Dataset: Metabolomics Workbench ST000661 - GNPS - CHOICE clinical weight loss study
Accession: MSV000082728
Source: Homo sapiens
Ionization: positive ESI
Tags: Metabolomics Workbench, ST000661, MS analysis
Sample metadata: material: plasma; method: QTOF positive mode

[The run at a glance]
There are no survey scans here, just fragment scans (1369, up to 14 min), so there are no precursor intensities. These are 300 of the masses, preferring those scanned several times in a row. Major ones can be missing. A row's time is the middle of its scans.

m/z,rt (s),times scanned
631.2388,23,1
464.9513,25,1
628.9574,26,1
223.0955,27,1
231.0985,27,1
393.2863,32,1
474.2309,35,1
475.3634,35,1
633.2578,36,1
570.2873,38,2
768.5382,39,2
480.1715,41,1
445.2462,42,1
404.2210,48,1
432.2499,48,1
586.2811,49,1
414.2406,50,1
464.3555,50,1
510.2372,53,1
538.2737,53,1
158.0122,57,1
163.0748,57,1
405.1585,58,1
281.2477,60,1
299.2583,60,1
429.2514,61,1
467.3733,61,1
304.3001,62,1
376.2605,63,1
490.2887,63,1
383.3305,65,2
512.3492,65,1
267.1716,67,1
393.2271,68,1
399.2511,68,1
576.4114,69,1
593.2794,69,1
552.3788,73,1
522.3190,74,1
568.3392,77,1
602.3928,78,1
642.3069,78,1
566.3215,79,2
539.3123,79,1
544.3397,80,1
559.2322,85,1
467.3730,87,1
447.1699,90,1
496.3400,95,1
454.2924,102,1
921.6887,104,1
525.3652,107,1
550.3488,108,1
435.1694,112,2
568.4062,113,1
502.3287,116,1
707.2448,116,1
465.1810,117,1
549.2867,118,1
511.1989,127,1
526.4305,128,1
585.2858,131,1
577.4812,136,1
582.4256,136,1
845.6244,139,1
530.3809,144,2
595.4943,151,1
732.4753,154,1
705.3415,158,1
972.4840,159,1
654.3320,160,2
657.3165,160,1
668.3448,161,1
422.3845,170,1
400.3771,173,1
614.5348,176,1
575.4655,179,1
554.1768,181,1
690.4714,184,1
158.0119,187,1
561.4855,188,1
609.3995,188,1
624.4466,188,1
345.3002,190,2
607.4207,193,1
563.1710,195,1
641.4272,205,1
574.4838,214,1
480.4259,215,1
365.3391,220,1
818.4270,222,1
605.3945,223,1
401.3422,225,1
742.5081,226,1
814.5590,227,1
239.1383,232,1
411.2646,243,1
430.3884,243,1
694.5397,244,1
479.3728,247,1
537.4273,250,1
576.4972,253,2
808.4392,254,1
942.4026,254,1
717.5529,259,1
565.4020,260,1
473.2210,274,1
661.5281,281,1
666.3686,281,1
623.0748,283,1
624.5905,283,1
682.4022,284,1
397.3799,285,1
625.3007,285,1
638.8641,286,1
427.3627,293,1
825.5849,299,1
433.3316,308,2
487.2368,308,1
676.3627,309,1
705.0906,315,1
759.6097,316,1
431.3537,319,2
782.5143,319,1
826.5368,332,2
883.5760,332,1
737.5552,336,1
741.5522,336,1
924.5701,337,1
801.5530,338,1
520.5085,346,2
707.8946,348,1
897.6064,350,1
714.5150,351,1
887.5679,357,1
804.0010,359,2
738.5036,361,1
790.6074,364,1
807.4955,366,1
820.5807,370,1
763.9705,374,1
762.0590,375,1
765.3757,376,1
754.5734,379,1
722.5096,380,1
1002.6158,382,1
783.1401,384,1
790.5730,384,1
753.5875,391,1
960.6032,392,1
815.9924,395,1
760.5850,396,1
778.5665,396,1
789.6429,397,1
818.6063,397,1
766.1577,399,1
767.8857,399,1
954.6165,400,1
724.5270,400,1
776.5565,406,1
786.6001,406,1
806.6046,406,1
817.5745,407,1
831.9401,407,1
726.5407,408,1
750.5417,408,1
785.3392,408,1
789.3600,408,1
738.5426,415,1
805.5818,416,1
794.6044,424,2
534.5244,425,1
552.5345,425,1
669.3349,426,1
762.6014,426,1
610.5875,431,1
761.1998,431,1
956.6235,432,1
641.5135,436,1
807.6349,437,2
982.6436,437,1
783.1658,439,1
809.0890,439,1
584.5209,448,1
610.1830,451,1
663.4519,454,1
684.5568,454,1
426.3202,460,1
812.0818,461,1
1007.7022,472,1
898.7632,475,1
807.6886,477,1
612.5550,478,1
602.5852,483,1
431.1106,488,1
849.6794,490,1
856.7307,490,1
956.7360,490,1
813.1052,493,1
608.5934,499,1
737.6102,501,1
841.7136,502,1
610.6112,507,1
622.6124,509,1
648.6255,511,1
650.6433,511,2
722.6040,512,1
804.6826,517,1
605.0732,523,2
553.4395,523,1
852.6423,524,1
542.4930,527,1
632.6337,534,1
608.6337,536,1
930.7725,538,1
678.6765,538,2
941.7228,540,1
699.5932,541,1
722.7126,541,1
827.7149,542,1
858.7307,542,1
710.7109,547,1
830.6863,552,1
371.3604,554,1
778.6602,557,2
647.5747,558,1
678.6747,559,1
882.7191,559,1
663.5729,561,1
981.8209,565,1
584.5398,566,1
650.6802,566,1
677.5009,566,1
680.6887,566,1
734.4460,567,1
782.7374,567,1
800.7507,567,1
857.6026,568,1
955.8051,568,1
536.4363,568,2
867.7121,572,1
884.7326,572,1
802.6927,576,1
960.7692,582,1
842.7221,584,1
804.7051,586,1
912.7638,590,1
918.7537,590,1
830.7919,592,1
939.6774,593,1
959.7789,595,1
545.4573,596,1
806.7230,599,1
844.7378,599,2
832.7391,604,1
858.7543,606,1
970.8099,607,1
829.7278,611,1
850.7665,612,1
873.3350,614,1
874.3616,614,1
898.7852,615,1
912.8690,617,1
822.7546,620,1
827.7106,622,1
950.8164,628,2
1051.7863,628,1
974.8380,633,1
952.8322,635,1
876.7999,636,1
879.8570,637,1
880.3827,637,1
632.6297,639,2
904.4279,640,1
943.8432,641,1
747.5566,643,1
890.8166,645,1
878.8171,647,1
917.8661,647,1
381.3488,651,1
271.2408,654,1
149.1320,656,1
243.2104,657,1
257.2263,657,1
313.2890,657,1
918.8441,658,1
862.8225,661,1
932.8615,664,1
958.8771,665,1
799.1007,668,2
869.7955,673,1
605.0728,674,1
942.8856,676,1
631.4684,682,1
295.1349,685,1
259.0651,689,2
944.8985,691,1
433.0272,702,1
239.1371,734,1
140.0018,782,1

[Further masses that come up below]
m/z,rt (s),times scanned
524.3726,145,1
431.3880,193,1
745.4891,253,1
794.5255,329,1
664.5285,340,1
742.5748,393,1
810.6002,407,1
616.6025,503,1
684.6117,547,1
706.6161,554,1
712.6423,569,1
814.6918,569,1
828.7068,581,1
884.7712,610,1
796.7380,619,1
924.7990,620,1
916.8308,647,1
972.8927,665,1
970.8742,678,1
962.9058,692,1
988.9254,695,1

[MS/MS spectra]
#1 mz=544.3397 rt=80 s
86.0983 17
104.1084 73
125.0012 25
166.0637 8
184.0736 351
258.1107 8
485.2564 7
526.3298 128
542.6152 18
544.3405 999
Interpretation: Fragments are those of a lysophosphatidylcholine. Mass fits LPC 20:4, C28H50NO7P, as [M+H]+. Double-bond position and branching are not determined.
Assigned peaks:
  544.3405 C28H51NO7P+ precursor
  526.3298 C28H49NO6P+ (H2O lost)
  184.0736 C5H15NO4P+

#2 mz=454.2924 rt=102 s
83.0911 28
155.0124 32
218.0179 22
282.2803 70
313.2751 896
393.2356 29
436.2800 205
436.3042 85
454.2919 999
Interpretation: lysophosphatidylethanolamine; LPE 16:0; C21H44NO7P; [M+H]+.
Assigned peaks:
  454.2919 C21H45NO7P+ precursor
  313.2751 C19H37O3+
  282.2803 C18H36NO+

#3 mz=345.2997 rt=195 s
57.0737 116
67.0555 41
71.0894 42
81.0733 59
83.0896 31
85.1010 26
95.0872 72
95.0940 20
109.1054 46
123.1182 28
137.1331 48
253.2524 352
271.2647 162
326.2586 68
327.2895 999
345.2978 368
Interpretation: Tentatively the lipid MG 17:0 (C20H40O4, [M+H]+). This scan alone may not settle the call. (p = 0.60).
Assigned peaks:
  345.2978 C20H41O4+ precursor
  327.2895 C20H39O3+ (H2O lost)
  271.2647 C17H35O2+ (C3H6O2 lost)
  253.2524 C17H33O+ (C3H8O3 lost)
  137.1331 C10H17+

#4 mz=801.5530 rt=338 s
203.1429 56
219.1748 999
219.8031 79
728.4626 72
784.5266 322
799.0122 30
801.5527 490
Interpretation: Tentatively Irganox 3114, CC(C)(C)c1cc(Cn2c(=O)n(Cc3cc(C(C)(C)C)c(O)c(C(C)(C)C)c3)c(=O)n(Cc3cc(C(C)(C)C)c(O)c(C(C)(C)C)c3)c2=O)cc(C(C)(C)C)c1O (C48H69N3O6, [M+NH4]+). (p = 0.66).
Assigned peaks:
  801.5527 C48H73N4O6+ precursor
  784.5266 C48H70N3O6+ (NH3 lost)
  728.4626 C44H62N3O6+ (C4H11N lost)
  219.1748 C15H23O+
  203.1429 C14H19O+
Candidates for C48H69N3O6 [M+NH4]+, with the chance of each:
  Irganox 3114, CC(C)(C)c1cc(Cn2c(=O)n(Cc3cc(C(C)(C)C)c(O)c(C(C)(C)C)c3)c(=O)n(Cc3cc(C(C)(C)C)c(O)c(C(C)(C)C)c3)c2=O)cc(C(C)(C)C)c1O, p=0.66
  other, p=0.34

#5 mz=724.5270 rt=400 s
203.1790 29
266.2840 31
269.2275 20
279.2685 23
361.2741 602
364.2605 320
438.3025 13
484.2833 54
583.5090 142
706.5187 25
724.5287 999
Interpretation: Tentatively the lipid PE O-36:5 (C41H74NO7P, [M+H]+). (p = 0.59).
Assigned peaks:
  724.5287 C41H75NO7P+ precursor
  706.5187 C41H73NO6P+ (H2O lost)
  583.5090 C39H67O3+
  484.2833 C25H43NO6P+
  364.2605 C18H39NO4P+
  361.2741 C23H37O3+
  266.2840 C18H36N+
  203.1790 C15H23+

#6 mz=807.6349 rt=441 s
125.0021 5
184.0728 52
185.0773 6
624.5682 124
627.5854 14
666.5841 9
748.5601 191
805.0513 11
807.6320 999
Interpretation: Lipid SM 40:2;O2 (C45H89N2O6P, [M+Na]+); chains and positions are not fixed. (p = 0.99).
Assigned peaks:
  807.6320 C45H89N2NaO6P+ precursor
  748.5601 C42H80NNaO6P+ (C3H9N lost)
  624.5682 C40H75NNaO2+

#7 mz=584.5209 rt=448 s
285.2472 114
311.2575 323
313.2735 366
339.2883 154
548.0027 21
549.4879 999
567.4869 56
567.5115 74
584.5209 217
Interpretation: Fragments are those of a diacylglycerol. Mass fits DG 32:1, C35H66O5, as [M+NH4]+.
Assigned peaks:
  584.5209 C35H70NO5+ precursor
  549.4879 C35H65O4+ (H2O + NH3 lost)
  339.2883 C21H39O3+
  313.2735 C19H37O3+
  311.2575 C19H35O3+

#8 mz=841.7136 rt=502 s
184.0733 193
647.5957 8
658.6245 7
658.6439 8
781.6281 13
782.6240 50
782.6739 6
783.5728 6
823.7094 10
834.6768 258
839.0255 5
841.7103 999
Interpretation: [M+H]+ of SM 44:2;O2, C49H97N2O6P (rule-based lipid annotation). Only the total of carbons and double bonds is known.
Assigned peaks:
  841.7103 C49H98N2O6P+ precursor
  184.0733 C5H15NO4P+

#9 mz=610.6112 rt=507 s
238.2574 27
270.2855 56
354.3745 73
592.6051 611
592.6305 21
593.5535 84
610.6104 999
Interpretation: Tentatively the lipid Cer 39:0;O2 (C39H79NO3, [M+H]+). This scan alone may not settle the call. (p = 0.54).
Assigned peaks:
  610.6104 C39H80NO3+ precursor
  592.6051 C39H78NO2+ (H2O lost)
  354.3745 C23H48NO+

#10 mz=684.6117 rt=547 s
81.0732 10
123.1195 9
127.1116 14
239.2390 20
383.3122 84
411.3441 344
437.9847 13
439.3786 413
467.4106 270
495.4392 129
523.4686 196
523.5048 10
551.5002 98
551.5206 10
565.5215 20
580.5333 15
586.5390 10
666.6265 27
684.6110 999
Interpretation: [M+NH4]+ of TG 38:0, C41H78O6 (rule-based lipid annotation).
Assigned peaks:
  684.6110 C41H82NO6+ precursor
  565.5215 C36H69O4+
  495.4392 C31H59O4+
  467.4106 C29H55O4+
  439.3786 C27H51O4+

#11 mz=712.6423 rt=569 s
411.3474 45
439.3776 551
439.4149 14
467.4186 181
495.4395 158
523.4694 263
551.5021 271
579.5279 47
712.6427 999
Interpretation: Lipid: TG 40:0 (C43H82O6, [M+NH4]+). Only the total of carbons and double bonds is known.
Assigned peaks:
  712.6427 C43H86NO6+ precursor
  551.5021 C35H67O4+
  495.4395 C31H59O4+
  439.3776 C27H51O4+
  411.3474 C25H47O4+

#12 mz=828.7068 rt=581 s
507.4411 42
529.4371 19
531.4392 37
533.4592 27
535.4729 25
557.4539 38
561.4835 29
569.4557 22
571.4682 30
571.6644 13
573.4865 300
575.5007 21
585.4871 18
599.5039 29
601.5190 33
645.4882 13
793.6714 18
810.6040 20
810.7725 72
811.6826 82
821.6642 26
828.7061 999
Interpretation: Level 3: TG 49:5 | C52H90O6 | [M+NH4]+. Sum composition; the individual chains are not resolved.
Assigned peaks:
  828.7061 C52H94NO6+ precursor
  811.6826 C52H91O6+ (NH3 lost)
  793.6714 C52H89O5+ (H2O + NH3 lost)
  601.5190 C39H69O4+
  599.5039 C39H67O4+
  585.4871 C38H65O4+
  575.5007 C37H67O4+
  573.4865 C37H65O4+
  569.4557 C37H61O4+
  557.4539 C36H61O4+
  535.4729 C34H63O4+
  533.4592 C34H61O4+
  531.4392 C34H59O4+
  507.4411 C32H59O4+

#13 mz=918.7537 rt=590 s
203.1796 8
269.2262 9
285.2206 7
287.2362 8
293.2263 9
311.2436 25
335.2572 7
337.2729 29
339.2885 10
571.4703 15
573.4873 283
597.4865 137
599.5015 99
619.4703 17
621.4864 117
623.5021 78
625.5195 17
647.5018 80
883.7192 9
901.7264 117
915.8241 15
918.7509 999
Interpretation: [M+NH4]+ of TG 56:9, C59H96O6 (rule-based lipid annotation). Sum composition; the individual chains are not resolved.
Assigned peaks:
  918.7509 C59H100NO6+ precursor
  901.7264 C59H97O6+ (NH3 lost)
  647.5018 C43H67O4+
  625.5195 C41H69O4+
  623.5021 C41H67O4+
  621.4864 C41H65O4+
  619.4703 C41H63O4+
  599.5015 C39H67O4+
  597.4865 C39H65O4+
  573.4873 C37H65O4+
  571.4703 C37H63O4+
  337.2729 C21H37O3+

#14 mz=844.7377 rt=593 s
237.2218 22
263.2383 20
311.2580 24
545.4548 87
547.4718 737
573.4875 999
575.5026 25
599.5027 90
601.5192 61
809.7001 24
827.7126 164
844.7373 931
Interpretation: Level 3: TG 50:4 | C53H94O6 | [M+NH4]+.
Assigned peaks:
  844.7373 C53H98NO6+ precursor
  827.7126 C53H95O6+ (NH3 lost)
  601.5192 C39H69O4+
  599.5027 C39H67O4+
  573.4875 C37H65O4+
  547.4718 C35H63O4+
  545.4548 C35H61O4+

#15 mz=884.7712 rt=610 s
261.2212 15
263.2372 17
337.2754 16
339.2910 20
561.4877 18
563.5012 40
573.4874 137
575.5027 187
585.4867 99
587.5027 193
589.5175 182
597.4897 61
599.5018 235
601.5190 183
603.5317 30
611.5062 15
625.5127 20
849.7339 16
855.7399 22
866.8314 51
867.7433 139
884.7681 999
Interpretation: [M+NH4]+ of TG 53:5, C56H98O6 (rule-based lipid annotation).
Assigned peaks:
  884.7681 C56H102NO6+ precursor
  867.7433 C56H99O6+ (NH3 lost)
  855.7399 C55H99O6+ (CH3N lost)
  849.7339 C56H97O5+ (H2O + NH3 lost)
  611.5062 C40H67O4+
  603.5317 C39H71O4+
  601.5190 C39H69O4+
  599.5018 C39H67O4+
  597.4897 C39H65O4+
  589.5175 C38H69O4+
  587.5027 C38H67O4+
  585.4867 C38H65O4+
  575.5027 C37H67O4+
  573.4874 C37H65O4+
  563.5012 C36H67O4+
  561.4877 C36H65O4+
  339.2910 C21H39O3+
  337.2754 C21H37O3+
  263.2372 C18H31O+
  261.2212 C18H29O+

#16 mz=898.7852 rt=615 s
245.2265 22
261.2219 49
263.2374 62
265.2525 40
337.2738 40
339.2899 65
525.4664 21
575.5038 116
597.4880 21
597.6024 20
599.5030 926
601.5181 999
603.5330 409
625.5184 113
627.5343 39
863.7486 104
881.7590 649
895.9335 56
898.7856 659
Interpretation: Lipid: TG 54:5 (C57H100O6, [M+NH4]+). Sum composition; the individual chains are not resolved.
Assigned peaks:
  898.7856 C57H104NO6+ precursor
  881.7590 C57H101O6+ (NH3 lost)
  863.7486 C57H99O5+ (H2O + NH3 lost)
  625.5184 C41H69O4+
  603.5330 C39H71O4+
  601.5181 C39H69O4+
  599.5030 C39H67O4+
  575.5038 C37H67O4+
  339.2899 C21H39O3+
  337.2738 C21H37O3+
  263.2374 C18H31O+
  261.2219 C18H29O+

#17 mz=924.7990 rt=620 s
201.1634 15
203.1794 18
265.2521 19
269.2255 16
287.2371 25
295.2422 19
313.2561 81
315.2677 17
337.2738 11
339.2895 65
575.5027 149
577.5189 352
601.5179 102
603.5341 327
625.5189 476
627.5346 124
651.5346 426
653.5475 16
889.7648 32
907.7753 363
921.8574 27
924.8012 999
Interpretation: Lipid: TG 56:6 (C59H102O6, [M+NH4]+).
Assigned peaks:
  924.8012 C59H106NO6+ precursor
  907.7753 C59H103O6+ (NH3 lost)
  889.7648 C59H101O5+ (H2O + NH3 lost)
  651.5346 C43H71O4+
  627.5346 C41H71O4+
  625.5189 C41H69O4+
  603.5341 C39H71O4+
  601.5179 C39H69O4+
  577.5189 C37H69O4+
  575.5027 C37H67O4+
  339.2895 C21H39O3+
  295.2422 C22H31+
  287.2371 C20H31O+
  265.2521 C18H33O+

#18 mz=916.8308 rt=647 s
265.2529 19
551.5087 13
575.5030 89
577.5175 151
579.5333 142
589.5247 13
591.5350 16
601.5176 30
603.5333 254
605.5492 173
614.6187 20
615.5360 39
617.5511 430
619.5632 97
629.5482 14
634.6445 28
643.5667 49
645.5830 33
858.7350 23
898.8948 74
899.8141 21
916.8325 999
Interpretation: Level 3: TG 55:3 | C58H106O6 | [M+NH4]+.
Assigned peaks:
  916.8325 C58H110NO6+ precursor
  645.5830 C42H77O4+
  643.5667 C42H75O4+
  619.5632 C40H75O4+
  617.5511 C40H73O4+
  615.5360 C40H71O4+
  605.5492 C39H73O4+
  603.5333 C39H71O4+
  601.5176 C39H69O4+
  579.5333 C37H71O4+
  577.5175 C37H69O4+
  575.5030 C37H67O4+
  265.2529 C18H33O+

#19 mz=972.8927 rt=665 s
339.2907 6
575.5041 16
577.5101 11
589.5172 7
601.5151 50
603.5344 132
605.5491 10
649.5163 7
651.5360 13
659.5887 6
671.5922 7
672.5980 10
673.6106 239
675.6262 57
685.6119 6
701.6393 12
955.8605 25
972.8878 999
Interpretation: Lipid: TG 59:3 (C62H114O6, [M+NH4]+). Only the total of carbons and double bonds is known.
Assigned peaks:
  972.8878 C62H118NO6+ precursor
  675.6262 C44H83O4+
  673.6106 C44H81O4+
  605.5491 C39H73O4+
  603.5344 C39H71O4+
  575.5041 C37H67O4+

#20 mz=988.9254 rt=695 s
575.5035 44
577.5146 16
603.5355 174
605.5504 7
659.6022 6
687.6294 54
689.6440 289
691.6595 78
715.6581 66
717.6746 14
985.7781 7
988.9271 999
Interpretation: Lipid: TG 60:2 (C63H118O6, [M+NH4]+). Only the total of carbons and double bonds is known.
Assigned peaks:
  988.9271 C63H122NO6+ precursor
  717.6746 C47H89O4+
  715.6581 C47H87O4+
  691.6595 C45H87O4+
  689.6440 C45H85O4+
  687.6294 C45H83O4+
  603.5355 C39H71O4+
  575.5035 C37H67O4+

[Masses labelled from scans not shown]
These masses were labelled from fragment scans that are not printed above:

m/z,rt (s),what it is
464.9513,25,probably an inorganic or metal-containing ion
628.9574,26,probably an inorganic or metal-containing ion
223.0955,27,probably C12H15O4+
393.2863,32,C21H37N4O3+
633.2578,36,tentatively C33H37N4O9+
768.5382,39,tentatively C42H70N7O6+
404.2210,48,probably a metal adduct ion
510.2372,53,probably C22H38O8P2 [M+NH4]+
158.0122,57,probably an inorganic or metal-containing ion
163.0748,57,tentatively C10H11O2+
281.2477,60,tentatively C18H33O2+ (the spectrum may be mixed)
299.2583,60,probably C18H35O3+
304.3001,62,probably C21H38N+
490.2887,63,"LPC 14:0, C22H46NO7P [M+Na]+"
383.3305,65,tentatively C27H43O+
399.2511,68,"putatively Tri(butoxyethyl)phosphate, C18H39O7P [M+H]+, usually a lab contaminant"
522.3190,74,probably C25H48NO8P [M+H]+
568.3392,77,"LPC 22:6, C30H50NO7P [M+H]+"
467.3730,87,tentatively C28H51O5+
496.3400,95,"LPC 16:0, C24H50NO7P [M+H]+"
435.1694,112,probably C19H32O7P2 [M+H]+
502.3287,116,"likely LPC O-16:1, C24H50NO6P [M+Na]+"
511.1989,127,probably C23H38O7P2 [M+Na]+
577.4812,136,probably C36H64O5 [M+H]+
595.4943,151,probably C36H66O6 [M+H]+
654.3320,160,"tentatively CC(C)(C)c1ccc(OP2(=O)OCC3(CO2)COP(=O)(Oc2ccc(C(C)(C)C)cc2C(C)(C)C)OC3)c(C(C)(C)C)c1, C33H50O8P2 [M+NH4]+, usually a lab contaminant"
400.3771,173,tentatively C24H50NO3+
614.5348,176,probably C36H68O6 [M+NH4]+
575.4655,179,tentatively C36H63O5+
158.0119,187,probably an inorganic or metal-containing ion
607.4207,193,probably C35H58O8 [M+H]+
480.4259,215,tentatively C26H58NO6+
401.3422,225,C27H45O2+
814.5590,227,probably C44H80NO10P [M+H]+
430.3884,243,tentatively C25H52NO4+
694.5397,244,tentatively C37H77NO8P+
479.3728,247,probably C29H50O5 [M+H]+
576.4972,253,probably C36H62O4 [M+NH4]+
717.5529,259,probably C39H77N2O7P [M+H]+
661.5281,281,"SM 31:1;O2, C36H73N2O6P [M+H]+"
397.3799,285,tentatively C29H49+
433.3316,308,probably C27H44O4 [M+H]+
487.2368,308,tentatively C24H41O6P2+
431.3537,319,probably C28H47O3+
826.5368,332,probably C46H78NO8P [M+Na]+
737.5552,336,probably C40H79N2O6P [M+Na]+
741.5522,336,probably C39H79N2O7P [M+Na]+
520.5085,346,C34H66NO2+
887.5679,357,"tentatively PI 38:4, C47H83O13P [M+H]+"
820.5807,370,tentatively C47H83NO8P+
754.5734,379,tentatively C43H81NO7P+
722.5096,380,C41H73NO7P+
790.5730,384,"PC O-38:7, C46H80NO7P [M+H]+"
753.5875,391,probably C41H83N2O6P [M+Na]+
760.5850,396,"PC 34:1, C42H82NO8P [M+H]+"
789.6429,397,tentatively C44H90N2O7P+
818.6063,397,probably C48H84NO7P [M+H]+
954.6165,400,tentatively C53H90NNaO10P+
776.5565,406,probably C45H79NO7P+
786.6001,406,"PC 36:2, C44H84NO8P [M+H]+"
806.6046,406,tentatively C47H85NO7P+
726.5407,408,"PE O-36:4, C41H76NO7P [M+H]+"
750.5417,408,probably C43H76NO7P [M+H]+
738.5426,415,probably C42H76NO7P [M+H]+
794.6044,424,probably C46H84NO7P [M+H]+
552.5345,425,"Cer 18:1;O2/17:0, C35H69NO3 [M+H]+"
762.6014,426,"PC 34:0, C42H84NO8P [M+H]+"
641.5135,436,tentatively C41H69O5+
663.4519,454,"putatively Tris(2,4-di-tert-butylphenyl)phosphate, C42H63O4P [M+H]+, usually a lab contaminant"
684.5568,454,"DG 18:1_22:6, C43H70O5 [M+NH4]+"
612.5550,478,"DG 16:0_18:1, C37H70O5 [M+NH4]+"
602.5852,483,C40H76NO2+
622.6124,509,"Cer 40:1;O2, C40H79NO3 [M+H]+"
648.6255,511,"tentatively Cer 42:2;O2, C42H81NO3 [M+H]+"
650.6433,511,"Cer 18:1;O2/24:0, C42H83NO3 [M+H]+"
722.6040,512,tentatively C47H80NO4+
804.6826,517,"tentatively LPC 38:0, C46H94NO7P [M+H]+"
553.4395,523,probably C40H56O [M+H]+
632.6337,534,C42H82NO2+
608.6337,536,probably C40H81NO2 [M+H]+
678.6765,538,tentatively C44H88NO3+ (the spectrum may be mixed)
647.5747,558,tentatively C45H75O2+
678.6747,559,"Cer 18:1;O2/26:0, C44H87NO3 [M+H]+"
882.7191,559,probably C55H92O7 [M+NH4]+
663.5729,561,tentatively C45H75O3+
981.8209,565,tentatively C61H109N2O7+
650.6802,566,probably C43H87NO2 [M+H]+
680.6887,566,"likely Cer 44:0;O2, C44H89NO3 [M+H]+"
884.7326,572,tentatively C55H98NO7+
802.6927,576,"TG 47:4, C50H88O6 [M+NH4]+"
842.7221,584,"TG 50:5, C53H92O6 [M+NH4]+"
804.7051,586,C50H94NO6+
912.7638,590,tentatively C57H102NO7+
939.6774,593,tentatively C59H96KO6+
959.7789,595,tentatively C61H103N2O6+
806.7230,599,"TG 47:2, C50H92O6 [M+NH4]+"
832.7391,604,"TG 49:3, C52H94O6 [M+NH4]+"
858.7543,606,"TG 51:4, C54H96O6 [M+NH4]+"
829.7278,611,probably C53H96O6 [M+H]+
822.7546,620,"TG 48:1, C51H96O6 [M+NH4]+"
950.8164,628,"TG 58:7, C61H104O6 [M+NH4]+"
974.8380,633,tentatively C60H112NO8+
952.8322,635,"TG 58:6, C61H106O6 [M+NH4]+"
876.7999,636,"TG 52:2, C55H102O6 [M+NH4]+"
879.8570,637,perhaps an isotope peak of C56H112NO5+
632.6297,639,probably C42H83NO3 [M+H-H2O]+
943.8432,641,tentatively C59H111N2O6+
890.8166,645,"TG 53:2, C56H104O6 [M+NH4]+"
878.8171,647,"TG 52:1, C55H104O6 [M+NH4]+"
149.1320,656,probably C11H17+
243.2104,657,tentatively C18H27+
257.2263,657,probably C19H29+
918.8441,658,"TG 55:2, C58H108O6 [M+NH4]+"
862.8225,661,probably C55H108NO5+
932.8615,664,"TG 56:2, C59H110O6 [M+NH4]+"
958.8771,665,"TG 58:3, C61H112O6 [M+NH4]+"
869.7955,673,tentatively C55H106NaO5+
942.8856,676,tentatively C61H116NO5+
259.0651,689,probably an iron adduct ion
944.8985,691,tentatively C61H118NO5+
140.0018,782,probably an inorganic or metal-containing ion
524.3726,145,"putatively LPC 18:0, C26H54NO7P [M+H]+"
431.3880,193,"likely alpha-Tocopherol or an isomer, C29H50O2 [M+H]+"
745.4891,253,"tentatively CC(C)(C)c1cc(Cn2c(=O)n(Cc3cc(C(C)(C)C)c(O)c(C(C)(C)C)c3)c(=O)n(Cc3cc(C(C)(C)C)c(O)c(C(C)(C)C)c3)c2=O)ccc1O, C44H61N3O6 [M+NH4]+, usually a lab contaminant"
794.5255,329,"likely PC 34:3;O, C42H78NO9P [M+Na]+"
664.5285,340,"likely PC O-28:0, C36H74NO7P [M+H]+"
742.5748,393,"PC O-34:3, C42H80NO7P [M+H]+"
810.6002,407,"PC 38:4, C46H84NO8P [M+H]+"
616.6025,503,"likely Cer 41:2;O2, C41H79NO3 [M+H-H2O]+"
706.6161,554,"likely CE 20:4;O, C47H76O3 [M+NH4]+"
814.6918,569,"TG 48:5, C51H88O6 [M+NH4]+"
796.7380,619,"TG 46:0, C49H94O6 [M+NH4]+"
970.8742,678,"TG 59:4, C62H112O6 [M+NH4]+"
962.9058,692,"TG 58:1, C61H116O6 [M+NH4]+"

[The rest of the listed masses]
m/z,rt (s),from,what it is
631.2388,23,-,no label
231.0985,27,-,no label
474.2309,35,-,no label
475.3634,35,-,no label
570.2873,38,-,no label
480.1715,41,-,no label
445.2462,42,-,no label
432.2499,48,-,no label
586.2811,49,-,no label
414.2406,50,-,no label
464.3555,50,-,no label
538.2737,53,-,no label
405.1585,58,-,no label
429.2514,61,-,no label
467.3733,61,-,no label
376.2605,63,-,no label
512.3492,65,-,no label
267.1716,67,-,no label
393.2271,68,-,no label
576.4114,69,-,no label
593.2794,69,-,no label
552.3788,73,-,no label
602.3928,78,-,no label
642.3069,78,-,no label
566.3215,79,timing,probably [M+Na]+ of the molecule that gives 544.3397 (LPC 20:4)
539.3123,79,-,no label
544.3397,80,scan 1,"LPC 20:4, C28H50NO7P [M+H]+"
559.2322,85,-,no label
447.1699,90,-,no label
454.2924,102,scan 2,"LPE 16:0, C21H44NO7P [M+H]+"
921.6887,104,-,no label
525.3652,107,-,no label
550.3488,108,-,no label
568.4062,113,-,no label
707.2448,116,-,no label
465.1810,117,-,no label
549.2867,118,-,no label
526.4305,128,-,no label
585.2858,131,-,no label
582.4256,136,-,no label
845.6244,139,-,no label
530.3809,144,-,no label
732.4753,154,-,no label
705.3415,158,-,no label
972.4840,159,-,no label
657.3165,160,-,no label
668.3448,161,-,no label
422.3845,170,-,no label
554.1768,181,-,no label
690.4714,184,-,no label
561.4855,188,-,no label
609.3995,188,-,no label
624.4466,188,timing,probably [M+NH4]+ of the molecule that gives 607.4207 (C35H58O8)
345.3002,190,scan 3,"tentatively MG 17:0, C20H40O4 [M+H]+"
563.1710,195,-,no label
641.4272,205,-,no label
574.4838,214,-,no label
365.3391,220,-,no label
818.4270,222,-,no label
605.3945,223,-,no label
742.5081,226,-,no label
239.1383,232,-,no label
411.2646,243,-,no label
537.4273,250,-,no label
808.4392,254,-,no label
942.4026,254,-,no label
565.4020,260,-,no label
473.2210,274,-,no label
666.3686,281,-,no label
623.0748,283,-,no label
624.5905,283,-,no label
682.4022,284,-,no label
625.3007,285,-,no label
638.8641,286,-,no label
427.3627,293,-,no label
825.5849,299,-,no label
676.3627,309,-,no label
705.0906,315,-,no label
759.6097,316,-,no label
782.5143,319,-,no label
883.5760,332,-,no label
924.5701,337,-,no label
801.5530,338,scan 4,"tentatively Irganox 3114, C48H69N3O6 [M+NH4]+, usually a lab contaminant"
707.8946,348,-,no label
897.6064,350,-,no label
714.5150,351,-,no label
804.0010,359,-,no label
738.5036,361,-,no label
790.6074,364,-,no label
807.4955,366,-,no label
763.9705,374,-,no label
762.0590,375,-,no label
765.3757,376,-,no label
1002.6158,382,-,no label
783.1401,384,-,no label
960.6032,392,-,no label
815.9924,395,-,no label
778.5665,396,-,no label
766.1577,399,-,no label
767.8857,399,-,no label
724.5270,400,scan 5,"tentatively PE O-36:5, C41H74NO7P [M+H]+"
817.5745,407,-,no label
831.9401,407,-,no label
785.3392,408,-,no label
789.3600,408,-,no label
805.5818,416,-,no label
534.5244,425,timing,probably [M+H-H2O]+ of the molecule that gives 552.5345 (Cer 18:1;O2/17:0)
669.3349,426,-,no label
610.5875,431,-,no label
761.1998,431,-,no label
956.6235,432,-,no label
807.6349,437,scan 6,"SM 40:2;O2, C45H89N2O6P [M+Na]+"
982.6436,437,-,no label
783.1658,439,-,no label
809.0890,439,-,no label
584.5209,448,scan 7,"DG 32:1, C35H66O5 [M+NH4]+"
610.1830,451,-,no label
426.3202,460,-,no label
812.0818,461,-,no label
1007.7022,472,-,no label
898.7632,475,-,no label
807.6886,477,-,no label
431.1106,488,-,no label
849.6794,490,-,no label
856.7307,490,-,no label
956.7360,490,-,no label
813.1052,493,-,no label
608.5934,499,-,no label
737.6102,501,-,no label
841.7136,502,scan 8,"SM 44:2;O2, C49H97N2O6P [M+H]+"
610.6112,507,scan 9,"tentatively Cer 39:0;O2, C39H79NO3 [M+H]+"
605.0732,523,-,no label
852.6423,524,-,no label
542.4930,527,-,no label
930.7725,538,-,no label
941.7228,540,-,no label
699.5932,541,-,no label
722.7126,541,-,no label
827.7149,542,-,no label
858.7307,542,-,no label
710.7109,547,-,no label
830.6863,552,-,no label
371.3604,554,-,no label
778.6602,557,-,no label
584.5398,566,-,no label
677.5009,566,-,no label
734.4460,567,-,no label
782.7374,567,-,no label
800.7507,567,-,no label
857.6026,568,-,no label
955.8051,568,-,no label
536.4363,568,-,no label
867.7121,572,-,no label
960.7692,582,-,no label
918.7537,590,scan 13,"TG 56:9, C59H96O6 [M+NH4]+"
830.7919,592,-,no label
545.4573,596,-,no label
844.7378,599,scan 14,"TG 50:4, C53H94O6 [M+NH4]+"
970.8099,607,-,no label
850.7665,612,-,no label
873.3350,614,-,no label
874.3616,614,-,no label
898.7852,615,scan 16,"TG 54:5, C57H100O6 [M+NH4]+"
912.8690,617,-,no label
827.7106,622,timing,probably [M+Na]+ of the molecule that gives 822.7546 (TG 48:1)
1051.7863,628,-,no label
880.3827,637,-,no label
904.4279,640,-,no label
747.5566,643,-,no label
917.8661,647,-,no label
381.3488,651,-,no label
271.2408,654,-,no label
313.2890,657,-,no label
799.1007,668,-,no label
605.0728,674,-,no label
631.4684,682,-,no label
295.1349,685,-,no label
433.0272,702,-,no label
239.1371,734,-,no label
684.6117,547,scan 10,"TG 38:0, C41H78O6 [M+NH4]+"
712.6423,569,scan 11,"TG 40:0, C43H82O6 [M+NH4]+"
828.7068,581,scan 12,"TG 49:5, C52H90O6 [M+NH4]+"
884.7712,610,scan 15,"TG 53:5, C56H98O6 [M+NH4]+"
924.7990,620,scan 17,"TG 56:6, C59H102O6 [M+NH4]+"
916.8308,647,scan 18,"TG 55:3, C58H106O6 [M+NH4]+"
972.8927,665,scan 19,"TG 59:3, C62H114O6 [M+NH4]+"
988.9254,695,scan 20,"TG 60:2, C63H118O6 [M+NH4]+"

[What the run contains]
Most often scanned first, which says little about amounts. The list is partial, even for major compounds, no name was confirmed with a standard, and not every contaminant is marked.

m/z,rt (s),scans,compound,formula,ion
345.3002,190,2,tentatively MG 17:0,C20H40O4,[M+H]+
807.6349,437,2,SM 40:2;O2,C45H89N2O6P,[M+Na]+
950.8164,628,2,TG 58:7,C61H104O6,[M+NH4]+
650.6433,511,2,Cer 18:1;O2/24:0,C42H83NO3,[M+H]+
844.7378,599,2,TG 50:4,C53H94O6,[M+NH4]+
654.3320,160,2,"tentatively CC(C)(C)c1ccc(OP2(=O)OCC3(CO2)COP(=O)(Oc2ccc(C(C)(C)C)cc2C(C)(C)C)OC3)c(C(C)(C)C)c1, usually a lab contaminant",C33H50O8P2,[M+NH4]+
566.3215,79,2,LPC 20:4,C28H50NO7P,probably [M+Na]+
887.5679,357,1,tentatively PI 38:4,C47H83O13P,[M+H]+
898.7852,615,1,TG 54:5,C57H100O6,[M+NH4]+
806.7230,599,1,TG 47:2,C50H92O6,[M+NH4]+
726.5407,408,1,PE O-36:4,C41H76NO7P,[M+H]+
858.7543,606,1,TG 51:4,C54H96O6,[M+NH4]+
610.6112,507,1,tentatively Cer 39:0;O2,C39H79NO3,[M+H]+
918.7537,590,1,TG 56:9,C59H96O6,[M+NH4]+
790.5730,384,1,PC O-38:7,C46H80NO7P,[M+H]+
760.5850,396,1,PC 34:1,C42H82NO8P,[M+H]+
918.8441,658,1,TG 55:2,C58H108O6,[M+NH4]+
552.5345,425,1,Cer 18:1;O2/17:0,C35H69NO3,[M+H]+
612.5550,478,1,DG 16:0_18:1,C37H70O5,[M+NH4]+
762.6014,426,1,PC 34:0,C42H84NO8P,[M+H]+
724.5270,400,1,tentatively PE O-36:5,C41H74NO7P,[M+H]+
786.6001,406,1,PC 36:2,C44H84NO8P,[M+H]+
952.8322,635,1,TG 58:6,C61H106O6,[M+NH4]+
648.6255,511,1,tentatively Cer 42:2;O2,C42H81NO3,[M+H]+
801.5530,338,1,"tentatively Irganox 3114, usually a lab contaminant",C48H69N3O6,[M+NH4]+
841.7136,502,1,SM 44:2;O2,C49H97N2O6P,[M+H]+
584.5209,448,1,DG 32:1,C35H66O5,[M+NH4]+
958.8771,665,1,TG 58:3,C61H112O6,[M+NH4]+
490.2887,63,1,LPC 14:0,C22H46NO7P,[M+Na]+
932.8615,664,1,TG 56:2,C59H110O6,[M+NH4]+
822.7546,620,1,TG 48:1,C51H96O6,[M+NH4]+
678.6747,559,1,Cer 18:1;O2/26:0,C44H87NO3,[M+H]+
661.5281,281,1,SM 31:1;O2,C36H73N2O6P,[M+H]+
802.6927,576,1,TG 47:4,C50H88O6,[M+NH4]+
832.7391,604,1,TG 49:3,C52H94O6,[M+NH4]+
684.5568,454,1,DG 18:1_22:6,C43H70O5,[M+NH4]+
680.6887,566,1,likely Cer 44:0;O2,C44H89NO3,[M+H]+
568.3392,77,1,LPC 22:6,C30H50NO7P,[M+H]+
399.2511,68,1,"putatively Tri(butoxyethyl)phosphate, usually a lab contaminant",C18H39O7P,[M+H]+
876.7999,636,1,TG 52:2,C55H102O6,[M+NH4]+
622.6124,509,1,Cer 40:1;O2,C40H79NO3,[M+H]+
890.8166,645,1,TG 53:2,C56H104O6,[M+NH4]+
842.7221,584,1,TG 50:5,C53H92O6,[M+NH4]+
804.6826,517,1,tentatively LPC 38:0,C46H94NO7P,[M+H]+
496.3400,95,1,LPC 16:0,C24H50NO7P,[M+H]+
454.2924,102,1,LPE 16:0,C21H44NO7P,[M+H]+
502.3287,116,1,likely LPC O-16:1,C24H50NO6P,[M+Na]+
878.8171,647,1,TG 52:1,C55H104O6,[M+NH4]+
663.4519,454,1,"putatively Tris(2,4-di-tert-butylphenyl)phosphate, usually a lab contaminant",C42H63O4P,[M+H]+
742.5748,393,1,PC O-34:3,C42H80NO7P,[M+H]+
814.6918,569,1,TG 48:5,C51H88O6,[M+NH4]+
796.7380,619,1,TG 46:0,C49H94O6,[M+NH4]+
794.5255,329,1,likely PC 34:3;O,C42H78NO9P,[M+Na]+
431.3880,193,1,likely alpha-Tocopherol or an isomer,C29H50O2,[M+H]+
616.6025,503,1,likely Cer 41:2;O2,C41H79NO3,[M+H-H2O]+
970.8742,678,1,TG 59:4,C62H112O6,[M+NH4]+
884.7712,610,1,TG 53:5,C56H98O6,[M+NH4]+
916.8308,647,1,TG 55:3,C58H106O6,[M+NH4]+
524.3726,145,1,putatively LPC 18:0,C26H54NO7P,[M+H]+
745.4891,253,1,"tentatively CC(C)(C)c1cc(Cn2c(=O)n(Cc3cc(C(C)(C)C)c(O)c(C(C)(C)C)c3)c(=O)n(Cc3cc(C(C)(C)C)c(O)c(C(C)(C)C)c3)c2=O)ccc1O, usually a lab contaminant",C44H61N3O6,[M+NH4]+
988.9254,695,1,TG 60:2,C63H118O6,[M+NH4]+
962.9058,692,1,TG 58:1,C61H116O6,[M+NH4]+
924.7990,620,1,TG 56:6,C59H102O6,[M+NH4]+
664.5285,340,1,likely PC O-28:0,C36H74NO7P,[M+H]+
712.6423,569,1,TG 40:0,C43H82O6,[M+NH4]+
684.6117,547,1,TG 38:0,C41H78O6,[M+NH4]+
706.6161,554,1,likely CE 20:4;O,C47H76O3,[M+NH4]+
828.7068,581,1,TG 49:5,C52H90O6,[M+NH4]+
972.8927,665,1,TG 59:3,C62H114O6,[M+NH4]+
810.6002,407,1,PC 38:4,C46H84NO8P,[M+H]+